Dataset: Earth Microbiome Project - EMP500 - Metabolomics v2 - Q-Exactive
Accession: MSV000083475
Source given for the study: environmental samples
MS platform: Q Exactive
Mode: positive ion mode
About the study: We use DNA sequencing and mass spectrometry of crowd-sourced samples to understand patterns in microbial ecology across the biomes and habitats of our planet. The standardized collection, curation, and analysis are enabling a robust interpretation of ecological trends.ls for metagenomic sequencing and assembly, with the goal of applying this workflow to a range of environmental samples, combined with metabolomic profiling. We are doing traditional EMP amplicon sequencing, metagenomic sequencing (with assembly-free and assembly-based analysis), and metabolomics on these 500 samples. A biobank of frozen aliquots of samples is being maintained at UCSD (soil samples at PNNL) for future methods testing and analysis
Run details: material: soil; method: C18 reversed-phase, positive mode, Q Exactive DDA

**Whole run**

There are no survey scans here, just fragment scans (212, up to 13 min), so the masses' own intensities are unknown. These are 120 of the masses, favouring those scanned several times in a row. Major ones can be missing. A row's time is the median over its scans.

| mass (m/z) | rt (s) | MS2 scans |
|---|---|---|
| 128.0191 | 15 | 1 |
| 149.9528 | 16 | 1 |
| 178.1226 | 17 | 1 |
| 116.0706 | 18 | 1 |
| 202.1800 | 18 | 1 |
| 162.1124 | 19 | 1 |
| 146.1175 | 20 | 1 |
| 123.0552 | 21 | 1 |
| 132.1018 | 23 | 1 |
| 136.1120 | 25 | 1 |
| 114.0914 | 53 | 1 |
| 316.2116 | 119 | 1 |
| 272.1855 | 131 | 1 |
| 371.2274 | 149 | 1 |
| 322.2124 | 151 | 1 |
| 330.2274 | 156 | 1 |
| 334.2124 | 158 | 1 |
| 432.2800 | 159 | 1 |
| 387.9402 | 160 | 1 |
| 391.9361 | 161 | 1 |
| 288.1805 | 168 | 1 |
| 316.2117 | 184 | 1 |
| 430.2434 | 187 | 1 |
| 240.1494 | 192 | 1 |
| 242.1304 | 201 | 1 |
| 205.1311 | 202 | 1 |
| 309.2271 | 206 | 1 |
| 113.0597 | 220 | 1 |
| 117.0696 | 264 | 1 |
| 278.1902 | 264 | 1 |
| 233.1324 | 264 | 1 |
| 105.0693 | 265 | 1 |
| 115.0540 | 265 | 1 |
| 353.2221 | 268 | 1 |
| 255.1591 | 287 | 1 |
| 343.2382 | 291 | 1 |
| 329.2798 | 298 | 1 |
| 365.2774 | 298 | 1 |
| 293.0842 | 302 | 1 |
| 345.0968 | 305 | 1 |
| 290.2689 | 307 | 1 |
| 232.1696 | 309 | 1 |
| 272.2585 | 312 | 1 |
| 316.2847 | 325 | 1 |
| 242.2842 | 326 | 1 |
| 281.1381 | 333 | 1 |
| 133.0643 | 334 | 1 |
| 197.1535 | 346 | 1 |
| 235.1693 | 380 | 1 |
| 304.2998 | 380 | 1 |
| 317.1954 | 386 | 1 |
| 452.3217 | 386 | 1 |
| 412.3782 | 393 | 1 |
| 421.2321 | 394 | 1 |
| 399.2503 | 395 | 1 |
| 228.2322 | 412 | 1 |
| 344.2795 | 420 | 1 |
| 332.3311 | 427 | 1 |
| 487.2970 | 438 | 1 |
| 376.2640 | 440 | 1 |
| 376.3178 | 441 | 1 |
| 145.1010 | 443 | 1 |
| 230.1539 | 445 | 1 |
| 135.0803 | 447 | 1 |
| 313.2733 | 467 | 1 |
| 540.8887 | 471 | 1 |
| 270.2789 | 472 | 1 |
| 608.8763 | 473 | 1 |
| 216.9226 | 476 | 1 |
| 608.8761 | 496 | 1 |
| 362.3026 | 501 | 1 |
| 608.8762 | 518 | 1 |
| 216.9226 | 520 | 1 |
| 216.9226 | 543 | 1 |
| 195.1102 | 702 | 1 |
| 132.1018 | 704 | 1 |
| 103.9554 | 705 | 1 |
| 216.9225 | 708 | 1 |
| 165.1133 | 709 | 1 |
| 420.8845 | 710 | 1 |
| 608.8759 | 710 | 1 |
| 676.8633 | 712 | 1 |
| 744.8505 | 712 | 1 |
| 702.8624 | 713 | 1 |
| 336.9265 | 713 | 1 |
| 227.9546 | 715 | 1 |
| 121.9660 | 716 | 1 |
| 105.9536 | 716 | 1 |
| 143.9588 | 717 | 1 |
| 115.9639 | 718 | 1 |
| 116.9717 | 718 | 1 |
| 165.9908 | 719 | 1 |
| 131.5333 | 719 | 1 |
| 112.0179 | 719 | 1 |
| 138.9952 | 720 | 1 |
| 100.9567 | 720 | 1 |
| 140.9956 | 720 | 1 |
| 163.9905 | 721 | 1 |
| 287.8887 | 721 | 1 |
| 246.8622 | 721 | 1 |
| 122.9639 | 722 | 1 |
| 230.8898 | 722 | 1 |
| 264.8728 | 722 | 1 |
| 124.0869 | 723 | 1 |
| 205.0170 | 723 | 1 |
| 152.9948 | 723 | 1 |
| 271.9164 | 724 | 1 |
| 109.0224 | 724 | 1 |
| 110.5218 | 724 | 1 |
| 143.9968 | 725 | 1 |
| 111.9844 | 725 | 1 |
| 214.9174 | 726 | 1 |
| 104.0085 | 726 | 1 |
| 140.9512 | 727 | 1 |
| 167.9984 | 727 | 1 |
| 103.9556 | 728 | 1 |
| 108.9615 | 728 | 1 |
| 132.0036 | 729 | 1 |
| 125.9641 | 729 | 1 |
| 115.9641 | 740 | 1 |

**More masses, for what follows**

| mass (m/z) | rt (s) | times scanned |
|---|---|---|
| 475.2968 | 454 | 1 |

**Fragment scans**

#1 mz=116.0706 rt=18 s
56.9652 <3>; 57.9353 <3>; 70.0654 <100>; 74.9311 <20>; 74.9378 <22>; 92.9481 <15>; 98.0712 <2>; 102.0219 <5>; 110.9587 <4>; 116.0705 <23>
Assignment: Tentatively Proline, O=C(O)C1CCCN1 (C5H9NO2, [M+H]+). Estimated probability 0.65.
Peak formulas, by exact mass: 70.0654 C4H8N+ (loss of CH2O2) | 116.0705 precursor
Candidates for C5H9NO2 [M+H]+, with the chance of each: Proline, O=C(O)C1CCCN1, p=65% | other, p=35%

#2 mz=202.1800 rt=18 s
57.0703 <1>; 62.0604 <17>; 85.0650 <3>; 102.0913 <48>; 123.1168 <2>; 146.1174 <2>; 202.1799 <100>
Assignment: [M+H]+, C11H23NO2, CC1(C)CC(O)CC(C)(C)N1CCO, 4-Hydroxy-1-(2-hydroxyethyl)-2,2,6,6-tetramethylpiperidine [level 2].
Peak formulas, by exact mass: 62.0604 C2H8NO+ | 85.0650 C5H9O+ | 102.0913 C5H12NO+ | 123.1168 C9H15+ | 146.1174 C7H16NO2+ (loss of C4H8) | 202.1799 precursor

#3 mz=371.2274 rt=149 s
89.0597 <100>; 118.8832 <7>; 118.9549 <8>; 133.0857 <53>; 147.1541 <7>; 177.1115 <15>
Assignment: C16H34O9, seen as [M+H]+; assigned to Octaethylene glycol, OCCOCCOCCOCCOCCOCCOCCOCCO. Estimated probability 0.91. Likely class: Organooxygen compounds.
Peak formulas, by exact mass: 89.0597 C4H9O2+ (*CCOCCO) | 133.0857 C6H13O3+ (*CCOCCOCCO) | 177.1115 C8H17O4+ (*CCOCCOCCOCCO)
Candidates for C16H34O9 [M+H]+, with the chance of each: Octaethylene glycol, OCCOCCOCCOCCOCCOCCOCCOCCO, p=91% | other, p=9%

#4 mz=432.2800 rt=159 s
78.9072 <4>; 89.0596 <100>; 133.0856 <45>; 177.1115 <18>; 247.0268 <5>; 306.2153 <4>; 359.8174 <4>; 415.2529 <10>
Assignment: [M+NH4]+ of C18H38O10, probably Nonaethylene glycol, OCCOCCOCCOCCOCCOCCOCCOCCOCCO. Estimated probability 0.87.
Peak formulas, by exact mass: 89.0596 C4H9O2+ (*CCOCCO) | 133.0856 C6H13O3+ (*CCOCCOCCO) | 177.1115 C8H17O4+ (*CCOCCOCCOCCO) | 415.2529 C18H39O10+ (loss of NH3)
Candidates for C18H38O10 [M+NH4]+, with the chance of each: Nonaethylene glycol, OCCOCCOCCOCCOCCOCCOCCOCCOCCO, p=87% | other, p=13%

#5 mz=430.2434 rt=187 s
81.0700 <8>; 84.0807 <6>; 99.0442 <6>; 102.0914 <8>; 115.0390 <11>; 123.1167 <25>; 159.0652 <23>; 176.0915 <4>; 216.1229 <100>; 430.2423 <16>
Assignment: [M+H]+ of C21H35NO8, probably COC(=O)CCC(=O)OCCN1C(C)(C)CC(OC(=O)CCC(=O)OC)CC1(C)C. Estimated probability 0.77. Likely class: Carboxylic acids and derivatives.
Peak formulas, by exact mass: 81.0700 C6H9+ | 84.0807 C5H10N+ tetrahydropyridinium (piperidine type) | 99.0442 C5H7O2+ | 102.0914 C5H12NO+ | 115.0390 C5H7O3+ (*C(=O)CCC(=O)OC) | 123.1167 C9H15+ | 159.0652 C7H11O4+ (*CCOC(=O)CCC(=O)OC) | 216.1229 C10H18NO4+ | 430.2423 precursor
Candidates for C21H35NO8 [M+H]+, with the chance of each: COC(=O)CCC(=O)OCCN1C(C)(C)CC(OC(=O)CCC(=O)OC)CC1(C)C, p=77% | other, p=23%

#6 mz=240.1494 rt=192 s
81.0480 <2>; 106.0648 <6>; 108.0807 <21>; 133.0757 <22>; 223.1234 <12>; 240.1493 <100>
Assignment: C15H17N3, seen as [M+H]+; assigned to Ditolylguanidine, Cc1ccccc1N=C(N)Nc1ccccc1C. Estimated probability 0.95.
Peak formulas, by exact mass: 106.0648 C7H8N+ (*Nc1ccccc1C) | 108.0807 C7H10N+ (*Nc1ccccc1C) | 133.0757 C8H9N2+ (*C(N)=Nc1ccccc1C) | 223.1234 C15H15N2+ (loss of NH3) | 240.1493 precursor
Candidates for C15H17N3 [M+H]+, with the chance of each: Ditolylguanidine, Cc1ccccc1N=C(N)Nc1ccccc1C, p=95% | other, p=5%

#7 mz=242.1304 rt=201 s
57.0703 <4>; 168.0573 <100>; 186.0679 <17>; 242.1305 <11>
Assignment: C13H20ClNO, seen as [M+H]+; assigned to threo-Dihydrobupropion, CC(NC(C)(C)C)C(O)c1cccc(Cl)c1. Estimated probability 0.97. Likely class: Benzene and substituted derivatives.
Peak formulas, by exact mass: 168.0573 C9H11ClN+ (loss of C4H10O) | 186.0679 C9H13ClNO+ (*NC(C)C(O)c1cccc(Cl)c1) | 242.1305 precursor
Candidates for C13H20ClNO [M+H]+, with the chance of each: threo-Dihydrobupropion, CC(NC(C)(C)C)C(O)c1cccc(Cl)c1, p=97% | other, p=3%

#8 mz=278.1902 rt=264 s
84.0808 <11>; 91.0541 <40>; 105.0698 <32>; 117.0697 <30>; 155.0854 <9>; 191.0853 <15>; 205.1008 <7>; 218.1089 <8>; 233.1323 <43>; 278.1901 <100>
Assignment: Amitriptyline, C20H23N, [M+H]+, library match (level 2). SMILES CN(C)CCC=C1c2ccccc2CCc2ccccc21.
Peak formulas, by exact mass: 84.0808 C5H10N+ | 91.0541 C7H7+ benzyl/tropylium | 105.0698 C8H9+ | 117.0697 C9H9+ | 155.0854 C12H11+ | 191.0853 C15H11+ (loss of C5H13N) | 205.1008 C16H13+ (*C=C1c2ccccc2CCc2ccccc21) | 218.1089 C17H14+• | 233.1323 C18H17+ (loss of C2H7N) | 278.1901 precursor

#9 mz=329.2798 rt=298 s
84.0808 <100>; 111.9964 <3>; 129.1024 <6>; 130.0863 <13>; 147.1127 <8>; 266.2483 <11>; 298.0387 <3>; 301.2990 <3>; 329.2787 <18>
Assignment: Level 2: Lauroyl Lysine | C18H36N2O3 | [M+H]+ | CCCCCCCCCCCC(=O)NCCCCC(N)C(=O)O Chain isomers are possible.
Peak formulas, by exact mass: 84.0808 C5H10N+ | 129.1024 C6H13N2O+ | 130.0863 C6H12NO2+ | 147.1127 C6H15N2O2+ | 266.2483 C17H32NO+ (loss of CH5NO2) | 329.2787 precursor

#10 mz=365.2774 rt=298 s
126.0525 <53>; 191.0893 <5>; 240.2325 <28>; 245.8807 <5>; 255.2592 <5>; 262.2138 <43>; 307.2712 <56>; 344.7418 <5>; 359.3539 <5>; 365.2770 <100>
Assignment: Lauramidopropyl betaine, CCCCCCCCCCCC(=O)NCCC[N+](C)(C)CC(=O)[O-] or a close isomer (C19H38N2O3, [M+Na]+). Estimated probability 0.92.
Peak formulas, by exact mass: 126.0525 C4H9NNaO2+ | 240.2325 C15H30NO+ | 262.2138 C15H29NNaO+ | 307.2712 C17H36N2NaO+ (loss of C2H2O2) | 365.2770 precursor

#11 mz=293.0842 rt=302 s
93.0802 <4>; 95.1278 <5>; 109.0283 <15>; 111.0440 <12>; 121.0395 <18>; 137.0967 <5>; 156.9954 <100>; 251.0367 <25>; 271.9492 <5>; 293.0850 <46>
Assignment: C15H16O4S, seen as [M+H]+; assigned to 4-((4-Isopropoxyphenyl)sulfonyl)phenol, CC(C)Oc1ccc(S(=O)(=O)c2ccc(O)cc2)cc1. Estimated probability 0.91.
Peak formulas, by exact mass: 109.0283 C6H5O2+ | 111.0440 C6H7O2+ | 137.0967 C9H13O+ (*c1ccc(OC(C)C)cc1) | 156.9954 C6H5O3S+ (*S(=O)(=O)c1ccc(O)cc1) | 251.0367 C12H11O4S+ (loss of C3H6) | 293.0850 precursor
Candidates for C15H16O4S [M+H]+, with the chance of each: 4-((4-Isopropoxyphenyl)sulfonyl)phenol, CC(C)Oc1ccc(S(=O)(=O)c2ccc(O)cc2)cc1, p=91% | other, p=9%

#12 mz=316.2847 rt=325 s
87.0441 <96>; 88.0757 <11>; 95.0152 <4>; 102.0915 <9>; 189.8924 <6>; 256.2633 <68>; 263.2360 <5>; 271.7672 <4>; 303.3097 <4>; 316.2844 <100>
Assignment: [M+H]+ of C18H37NO3; a weak lead is 2-[dodecyl(2-hydroxyethyl)amino]ethyl acetate, CCCCCCCCCCCCN(CCO)CCOC(C)=O or something close to it. Estimated probability 0.51.
Peak formulas, by exact mass: 87.0441 C4H7O2+ | 88.0757 C4H10NO+ | 102.0915 C5H12NO+ | 256.2633 C16H34NO+ (loss of C2H4O2) | 263.2360 C18H31O+ (loss of 2 H2O + NH3) | 316.2844 precursor
Candidates for C18H37NO3 [M+H]+, with the chance of each: 2-[dodecyl(2-hydroxyethyl)amino]ethyl acetate, CCCCCCCCCCCCN(CCO)CCOC(C)=O, p=35% | other, p=65%

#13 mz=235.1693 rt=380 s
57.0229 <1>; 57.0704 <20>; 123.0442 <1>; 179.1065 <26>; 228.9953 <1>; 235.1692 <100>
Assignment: [M+H]+ of C15H22O2, probably 3,5-Ditert-butyl-4-hydroxybenzaldehyde, CC(C)(C)c1cc(C=O)cc(C(C)(C)C)c1O. Estimated probability 0.88.
Peak formulas, by exact mass: 57.0704 C4H9+ (*C(C)(C)C) | 123.0442 C7H7O2+ | 179.1065 C11H15O2+ (*c1cc(C=O)cc(C(C)(C)C)c1O) | 235.1692 precursor
Candidates for C15H22O2 [M+H]+, with the chance of each: 3,5-Ditert-butyl-4-hydroxybenzaldehyde, CC(C)(C)c1cc(C=O)cc(C(C)(C)C)c1O, p=88% | 3,5-Di-tert-butylsalicylaldehyde, CC(C)(C)c1cc(C=O)c(O)c(C(C)(C)C)c1, p=6% | other, p=6%

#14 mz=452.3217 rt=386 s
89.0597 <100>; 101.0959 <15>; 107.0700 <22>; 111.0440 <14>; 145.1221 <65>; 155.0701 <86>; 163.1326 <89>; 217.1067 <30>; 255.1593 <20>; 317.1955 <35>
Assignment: [M+NH4]+ of C22H42O8, probably Bis[2-(2-butoxyethoxy)ethyl] hexandioate, CCCCOCCOCCOC(=O)CCCCC(=O)OCCOCCOCCCC. Estimated probability 0.71.
Peak formulas, by exact mass: 89.0597 C4H9O2+ | 101.0959 C6H13O+ (*CCOCCCC) | 107.0700 C4H11O3+ | 111.0440 C6H7O2+ | 145.1221 C8H17O2+ (*CCOCCOCCCC) | 155.0701 C8H11O3+ | 163.1326 C8H19O3+ (*OCCOCCOCCCC) | 217.1067 C10H17O5+
Candidates for C22H42O8 [M+NH4]+, with the chance of each: Bis[2-(2-butoxyethoxy)ethyl] hexandioate, CCCCOCCOCCOC(=O)CCCCC(=O)OCCOCCOCCCC, p=71% | bis[2-(2-butoxyethoxy)ethyl] 2-propylpropanedioate, CCCCOCCOCCOC(=O)C(CCC)C(=O)OCCOCCOCCCC, p=3% | other, p=26%

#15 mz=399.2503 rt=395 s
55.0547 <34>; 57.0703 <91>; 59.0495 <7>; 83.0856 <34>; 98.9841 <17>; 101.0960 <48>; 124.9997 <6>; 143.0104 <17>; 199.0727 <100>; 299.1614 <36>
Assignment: C18H39O7P, seen as [M+H]+; assigned to Tri(butoxyethyl)phosphate, CCCCOCCOP(=O)(OCCOCCCC)OCCOCCCC. Estimated probability 0.97.
Peak formulas, by exact mass: 55.0547 C4H7+ | 57.0703 C4H9+ (*CCCC) | 59.0495 C3H7O+ | 83.0856 C6H11+ | 98.9841 H4O4P+ | 101.0960 C6H13O+ (*CCOCCCC) | 124.9997 C2H6O4P+ | 143.0104 C2H8O5P+ | 199.0727 C6H16O5P+ | 299.1614 C12H28O6P+ (*OP(=O)(OCCOCCCC)OCCOCCCC)
Candidates for C18H39O7P [M+H]+, with the chance of each: Tri(butoxyethyl)phosphate, CCCCOCCOP(=O)(OCCOCCCC)OCCOCCCC, p=97% | other, p=3%

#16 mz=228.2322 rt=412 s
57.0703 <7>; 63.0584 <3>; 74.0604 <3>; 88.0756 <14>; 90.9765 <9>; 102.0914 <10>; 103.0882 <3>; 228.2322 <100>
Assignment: Likely Tetradecanamide, CCCCCCCCCCCCCC(N)=O or a close isomer (C14H29NO, [M+H]+). Estimated probability 0.85. Likely class: Fatty Acyls.
Peak formulas, by exact mass: 57.0703 C4H9+ | 74.0604 C3H8NO+ | 88.0756 C4H10NO+ | 102.0914 C5H12NO+ | 228.2322 precursor

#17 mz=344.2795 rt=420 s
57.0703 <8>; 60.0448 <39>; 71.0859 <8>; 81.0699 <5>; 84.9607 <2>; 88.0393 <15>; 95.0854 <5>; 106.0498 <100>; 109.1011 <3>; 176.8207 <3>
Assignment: C19H37NO4, seen as [M+H]+. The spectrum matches Ser-C16:0, CCCCCCCCCCCCCCCC(=O)NC(CO)C(=O)O (MSI level 2). Chain, branch and double-bond positions are not determined.
Peak formulas, by exact mass: 57.0703 C4H9+ | 60.0448 C2H6NO+ | 71.0859 C5H11+ | 81.0699 C6H9+ | 88.0393 C3H6NO2+ | 95.0854 C7H11+ | 106.0498 C3H8NO3+ | 109.1011 C8H13+

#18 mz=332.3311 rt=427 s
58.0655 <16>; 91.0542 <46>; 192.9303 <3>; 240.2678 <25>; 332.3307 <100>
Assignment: Benzyl-dimethyl-tetradecylammonium, CCCCCCCCCCCCCC[N+](C)(C)Cc1ccccc1 or a close isomer (C23H42N, [M]+). Estimated probability 0.97. Likely class: Benzene and substituted derivatives.
Peak formulas, by exact mass: 58.0655 C3H8N+ | 91.0542 C7H7+ | 240.2678 C16H34N+ (loss of C7H8) | 332.3307 precursor

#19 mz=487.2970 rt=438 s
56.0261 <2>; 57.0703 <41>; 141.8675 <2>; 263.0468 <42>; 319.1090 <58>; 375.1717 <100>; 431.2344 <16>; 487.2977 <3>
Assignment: Tentatively CC(C)(C)c1cc2c(c(C(C)(C)C)c1)OP(=O)(O)Oc1c(cc(C(C)(C)C)cc1C(C)(C)C)C2 (C29H43O4P, [M+H]+). Estimated probability 0.53.
Peak formulas, by exact mass: 57.0703 C4H9+ | 263.0468 C13H12O4P+ | 319.1090 C17H20O4P+ | 375.1717 C21H28O4P+ | 431.2344 C25H36O4P+ (loss of C4H8) | 487.2977 precursor
Candidates for C29H43O4P [M+H]+, with the chance of each: CC(C)(C)c1cc2c(c(C(C)(C)C)c1)OP(=O)(O)Oc1c(cc(C(C)(C)C)cc1C(C)(C)C)C2, p=53% | CC(C)(C)c1ccc2c(C(C)(C)C)c1Cc1c(C(C)(C)C)ccc(c1C(C)(C)C)OP(=O)(O)O2, p=4% | COP1(=O)Oc2c(cc(C(C)(C)C)cc2C(C)(C)C)-c2cc(C(C)(C)C)cc(C(C)(C)C)c2O1, p=4% | CC(C)(C)c1cc2c(c(C(C)(C)C)c1)Cc1c(cc(C(C)(C)C)cc1C(C)(C)C)OP(=O)(O)O2, p=4% | other, p=35%

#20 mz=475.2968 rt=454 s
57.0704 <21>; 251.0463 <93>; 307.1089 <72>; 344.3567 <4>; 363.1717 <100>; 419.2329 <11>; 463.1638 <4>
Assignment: Tentatively bis(2,4-ditert-butylphenyl) hydrogen phosphate, CC(C)(C)c1ccc(OP(=O)(O)Oc2ccc(C(C)(C)C)cc2C(C)(C)C)c(C(C)(C)C)c1 (C28H43O4P, [M+H]+). Estimated probability 0.59.
Peak formulas, by exact mass: 57.0704 C4H9+ | 251.0463 C12H12O4P+ | 307.1089 C16H20O4P+ | 363.1717 C20H28O4P+ | 419.2329 C24H36O4P+ (loss of C4H8)
Candidates for C28H43O4P [M+H]+, with the chance of each: bis(2,4-ditert-butylphenyl) hydrogen phosphate, CC(C)(C)c1ccc(OP(=O)(O)Oc2ccc(C(C)(C)C)cc2C(C)(C)C)c(C(C)(C)C)c1, p=59% | other, p=41%

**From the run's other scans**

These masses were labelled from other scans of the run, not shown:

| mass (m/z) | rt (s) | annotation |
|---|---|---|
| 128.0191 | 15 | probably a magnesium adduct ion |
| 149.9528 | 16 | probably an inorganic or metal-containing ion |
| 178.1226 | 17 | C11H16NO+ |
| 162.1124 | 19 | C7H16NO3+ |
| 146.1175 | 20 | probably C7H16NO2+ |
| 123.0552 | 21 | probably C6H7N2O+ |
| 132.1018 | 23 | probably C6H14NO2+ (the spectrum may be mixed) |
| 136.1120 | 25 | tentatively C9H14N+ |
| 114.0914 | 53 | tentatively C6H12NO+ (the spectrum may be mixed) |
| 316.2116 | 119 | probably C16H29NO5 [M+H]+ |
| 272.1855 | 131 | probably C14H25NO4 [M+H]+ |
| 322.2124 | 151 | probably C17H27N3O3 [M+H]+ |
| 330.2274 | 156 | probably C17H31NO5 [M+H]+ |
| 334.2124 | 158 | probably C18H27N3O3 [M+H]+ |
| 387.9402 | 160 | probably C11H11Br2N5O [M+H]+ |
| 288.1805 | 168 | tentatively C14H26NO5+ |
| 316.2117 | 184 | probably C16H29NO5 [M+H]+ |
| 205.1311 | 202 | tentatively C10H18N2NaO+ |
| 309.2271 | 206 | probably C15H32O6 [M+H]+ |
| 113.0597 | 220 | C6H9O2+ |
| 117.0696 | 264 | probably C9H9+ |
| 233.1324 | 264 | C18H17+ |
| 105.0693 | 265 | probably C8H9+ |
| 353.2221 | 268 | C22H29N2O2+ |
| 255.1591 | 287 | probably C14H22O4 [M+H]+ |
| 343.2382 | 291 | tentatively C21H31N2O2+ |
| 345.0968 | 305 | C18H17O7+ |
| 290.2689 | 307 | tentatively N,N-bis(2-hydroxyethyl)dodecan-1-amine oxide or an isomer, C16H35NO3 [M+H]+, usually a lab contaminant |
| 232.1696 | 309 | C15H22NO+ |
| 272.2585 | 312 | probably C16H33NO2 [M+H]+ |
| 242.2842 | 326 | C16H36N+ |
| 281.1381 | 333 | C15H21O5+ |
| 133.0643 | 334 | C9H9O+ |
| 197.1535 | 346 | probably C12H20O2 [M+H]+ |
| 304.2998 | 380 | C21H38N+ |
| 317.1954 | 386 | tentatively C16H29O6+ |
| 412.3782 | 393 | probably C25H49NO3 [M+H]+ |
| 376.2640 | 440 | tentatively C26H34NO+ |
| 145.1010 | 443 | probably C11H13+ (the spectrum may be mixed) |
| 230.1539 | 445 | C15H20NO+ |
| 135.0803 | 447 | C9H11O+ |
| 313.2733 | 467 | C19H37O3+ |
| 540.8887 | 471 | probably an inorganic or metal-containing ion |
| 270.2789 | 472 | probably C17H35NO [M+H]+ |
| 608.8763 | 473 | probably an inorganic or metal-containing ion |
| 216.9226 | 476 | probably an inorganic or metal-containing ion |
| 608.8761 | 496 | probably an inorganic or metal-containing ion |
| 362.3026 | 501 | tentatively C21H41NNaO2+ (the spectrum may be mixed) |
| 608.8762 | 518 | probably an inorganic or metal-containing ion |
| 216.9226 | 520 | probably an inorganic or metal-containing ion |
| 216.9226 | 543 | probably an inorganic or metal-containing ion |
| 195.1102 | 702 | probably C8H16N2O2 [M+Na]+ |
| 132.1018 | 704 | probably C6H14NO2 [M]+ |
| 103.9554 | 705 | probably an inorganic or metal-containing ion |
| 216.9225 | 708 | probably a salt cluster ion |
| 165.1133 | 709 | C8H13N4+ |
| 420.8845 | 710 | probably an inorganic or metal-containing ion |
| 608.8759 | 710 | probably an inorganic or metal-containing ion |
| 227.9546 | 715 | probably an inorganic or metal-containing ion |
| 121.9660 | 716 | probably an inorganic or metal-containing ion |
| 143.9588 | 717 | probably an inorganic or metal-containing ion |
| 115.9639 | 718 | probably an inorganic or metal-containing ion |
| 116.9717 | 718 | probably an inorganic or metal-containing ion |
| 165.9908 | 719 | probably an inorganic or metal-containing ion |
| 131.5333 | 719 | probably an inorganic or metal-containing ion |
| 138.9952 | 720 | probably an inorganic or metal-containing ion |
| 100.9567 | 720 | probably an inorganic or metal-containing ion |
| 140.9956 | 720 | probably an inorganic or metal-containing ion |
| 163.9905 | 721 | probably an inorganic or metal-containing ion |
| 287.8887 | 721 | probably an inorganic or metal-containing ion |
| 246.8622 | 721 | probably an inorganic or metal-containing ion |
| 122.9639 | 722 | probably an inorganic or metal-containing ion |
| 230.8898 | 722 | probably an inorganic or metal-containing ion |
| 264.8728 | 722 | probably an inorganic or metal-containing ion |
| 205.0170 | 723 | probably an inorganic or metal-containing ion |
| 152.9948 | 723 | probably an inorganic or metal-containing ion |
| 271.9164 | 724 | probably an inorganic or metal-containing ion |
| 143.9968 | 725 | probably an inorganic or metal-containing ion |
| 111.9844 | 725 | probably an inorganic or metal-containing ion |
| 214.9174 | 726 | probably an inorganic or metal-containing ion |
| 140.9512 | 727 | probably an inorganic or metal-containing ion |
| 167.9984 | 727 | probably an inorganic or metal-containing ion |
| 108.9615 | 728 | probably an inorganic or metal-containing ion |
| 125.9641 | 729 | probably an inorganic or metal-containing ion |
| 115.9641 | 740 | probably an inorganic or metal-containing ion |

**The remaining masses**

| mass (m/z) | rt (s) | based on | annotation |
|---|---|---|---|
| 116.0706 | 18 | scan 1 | tentatively Proline, C5H9NO2 [M+H]+ |
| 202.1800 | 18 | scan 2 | putatively 4-Hydroxy-1-(2-hydroxyethyl)-2,2,6,6-tetramethylpiperidine, C11H23NO2 [M+H]+, usually a lab contaminant |
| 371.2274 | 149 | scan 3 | Octaethylene glycol, C16H34O9 [M+H]+, usually a lab contaminant |
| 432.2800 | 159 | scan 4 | likely Nonaethylene glycol, C18H38O10 [M+NH4]+, usually a lab contaminant |
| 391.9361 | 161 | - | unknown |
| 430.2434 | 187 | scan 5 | likely COC(=O)CCC(=O)OCCN1C(C)(C)CC(OC(=O)CCC(=O)OC)CC1(C)C, C21H35NO8 [M+H]+, usually a lab contaminant |
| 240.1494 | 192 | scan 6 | Ditolylguanidine, C15H17N3 [M+H]+, usually a lab contaminant |
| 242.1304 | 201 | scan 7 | threo-Dihydrobupropion, C13H20ClNO [M+H]+ |
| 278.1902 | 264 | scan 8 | putatively Amitriptyline, C20H23N [M+H]+ |
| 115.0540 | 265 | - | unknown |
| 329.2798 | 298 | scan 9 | putatively Lauroyl Lysine or an isomer, C18H36N2O3 [M+H]+ |
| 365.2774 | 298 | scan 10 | Lauramidopropyl betaine or an isomer, C19H38N2O3 [M+Na]+, usually a lab contaminant |
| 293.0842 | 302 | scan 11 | 4-((4-Isopropoxyphenyl)sulfonyl)phenol, C15H16O4S [M+H]+, usually a lab contaminant |
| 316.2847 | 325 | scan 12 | tentatively 2-[dodecyl(2-hydroxyethyl)amino]ethyl acetate or an isomer, C18H37NO3 [M+H]+, usually a lab contaminant |
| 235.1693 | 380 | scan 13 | likely 3,5-Ditert-butyl-4-hydroxybenzaldehyde, C15H22O2 [M+H]+, usually a lab contaminant |
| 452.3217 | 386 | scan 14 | likely Bis[2-(2-butoxyethoxy)ethyl] hexandioate, C22H42O8 [M+NH4]+, usually a lab contaminant |
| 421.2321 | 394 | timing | probably [M+Na]+ of the molecule that gives 399.2503 (Tri(butoxyethyl)phosphate), usually a lab contaminant |
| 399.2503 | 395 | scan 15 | Tri(butoxyethyl)phosphate, C18H39O7P [M+H]+, usually a lab contaminant |
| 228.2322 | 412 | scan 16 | likely Tetradecanamide or an isomer, C14H29NO [M+H]+, usually a lab contaminant |
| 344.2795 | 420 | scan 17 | putatively Ser-C16:0 or an isomer, C19H37NO4 [M+H]+ |
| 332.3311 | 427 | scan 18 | Benzyl-dimethyl-tetradecylammonium or an isomer, C23H42N [M]+, usually a lab contaminant |
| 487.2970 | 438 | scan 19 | tentatively CC(C)(C)c1cc2c(c(C(C)(C)C)c1)OP(=O)(O)Oc1c(cc(C(C)(C)C)cc1C(C)(C)C)C2, C29H43O4P [M+H]+, usually a lab contaminant |
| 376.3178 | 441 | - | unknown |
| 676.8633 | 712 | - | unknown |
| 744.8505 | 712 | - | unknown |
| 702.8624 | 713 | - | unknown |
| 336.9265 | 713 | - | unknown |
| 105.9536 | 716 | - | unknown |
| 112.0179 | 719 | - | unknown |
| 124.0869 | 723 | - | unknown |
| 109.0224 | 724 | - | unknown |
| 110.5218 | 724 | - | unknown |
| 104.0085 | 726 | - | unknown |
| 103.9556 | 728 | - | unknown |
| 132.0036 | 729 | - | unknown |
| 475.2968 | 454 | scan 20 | tentatively bis(2,4-ditert-butylphenyl) hydrogen phosphate, C28H43O4P [M+H]+, usually a lab contaminant |

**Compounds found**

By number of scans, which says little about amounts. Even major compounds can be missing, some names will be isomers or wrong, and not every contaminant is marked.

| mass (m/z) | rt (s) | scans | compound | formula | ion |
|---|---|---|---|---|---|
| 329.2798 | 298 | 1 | putatively Lauroyl Lysine or an isomer | C18H36N2O3 | [M+H]+ |
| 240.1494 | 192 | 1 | Ditolylguanidine, usually a lab contaminant | C15H17N3 | [M+H]+ |
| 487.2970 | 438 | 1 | tentatively CC(C)(C)c1cc2c(c(C(C)(C)C)c1)OP(=O)(O)Oc1c(cc(C(C)(C)C)cc1C(C)(C)C)C2, usually a lab contaminant | C29H43O4P | [M+H]+ |
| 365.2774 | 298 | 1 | Lauramidopropyl betaine or an isomer, usually a lab contaminant | C19H38N2O3 | [M+Na]+ |
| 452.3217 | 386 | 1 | likely Bis[2-(2-butoxyethoxy)ethyl] hexandioate, usually a lab contaminant | C22H42O8 | [M+NH4]+ |
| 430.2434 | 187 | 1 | likely COC(=O)CCC(=O)OCCN1C(C)(C)CC(OC(=O)CCC(=O)OC)CC1(C)C, usually a lab contaminant | C21H35NO8 | [M+H]+ |
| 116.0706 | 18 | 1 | tentatively Proline | C5H9NO2 | [M+H]+ |
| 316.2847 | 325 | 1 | tentatively 2-[dodecyl(2-hydroxyethyl)amino]ethyl acetate or an isomer, usually a lab contaminant | C18H37NO3 | [M+H]+ |
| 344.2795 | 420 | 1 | putatively Ser-C16:0 or an isomer | C19H37NO4 | [M+H]+ |
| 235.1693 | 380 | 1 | likely 3,5-Ditert-butyl-4-hydroxybenzaldehyde, usually a lab contaminant | C15H22O2 | [M+H]+ |
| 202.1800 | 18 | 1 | putatively 4-Hydroxy-1-(2-hydroxyethyl)-2,2,6,6-tetramethylpiperidine, usually a lab contaminant | C11H23NO2 | [M+H]+ |
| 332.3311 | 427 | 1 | Benzyl-dimethyl-tetradecylammonium or an isomer, usually a lab contaminant | C23H42N | [M]+ |
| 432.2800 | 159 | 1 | likely Nonaethylene glycol, usually a lab contaminant | C18H38O10 | [M+NH4]+ |
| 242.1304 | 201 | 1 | threo-Dihydrobupropion | C13H20ClNO | [M+H]+ |
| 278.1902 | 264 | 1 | putatively Amitriptyline | C20H23N | [M+H]+ |
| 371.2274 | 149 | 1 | Octaethylene glycol, usually a lab contaminant | C16H34O9 | [M+H]+ |
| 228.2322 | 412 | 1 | likely Tetradecanamide or an isomer, usually a lab contaminant | C14H29NO | [M+H]+ |
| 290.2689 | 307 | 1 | tentatively N,N-bis(2-hydroxyethyl)dodecan-1-amine oxide or an isomer, usually a lab contaminant | C16H35NO3 | [M+H]+ |
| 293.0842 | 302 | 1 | 4-((4-Isopropoxyphenyl)sulfonyl)phenol, usually a lab contaminant | C15H16O4S | [M+H]+ |
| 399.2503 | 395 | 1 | Tri(butoxyethyl)phosphate, usually a lab contaminant | C18H39O7P | [M+H]+ |
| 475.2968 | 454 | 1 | tentatively bis(2,4-ditert-butylphenyl) hydrogen phosphate, usually a lab contaminant | C28H43O4P | [M+H]+ |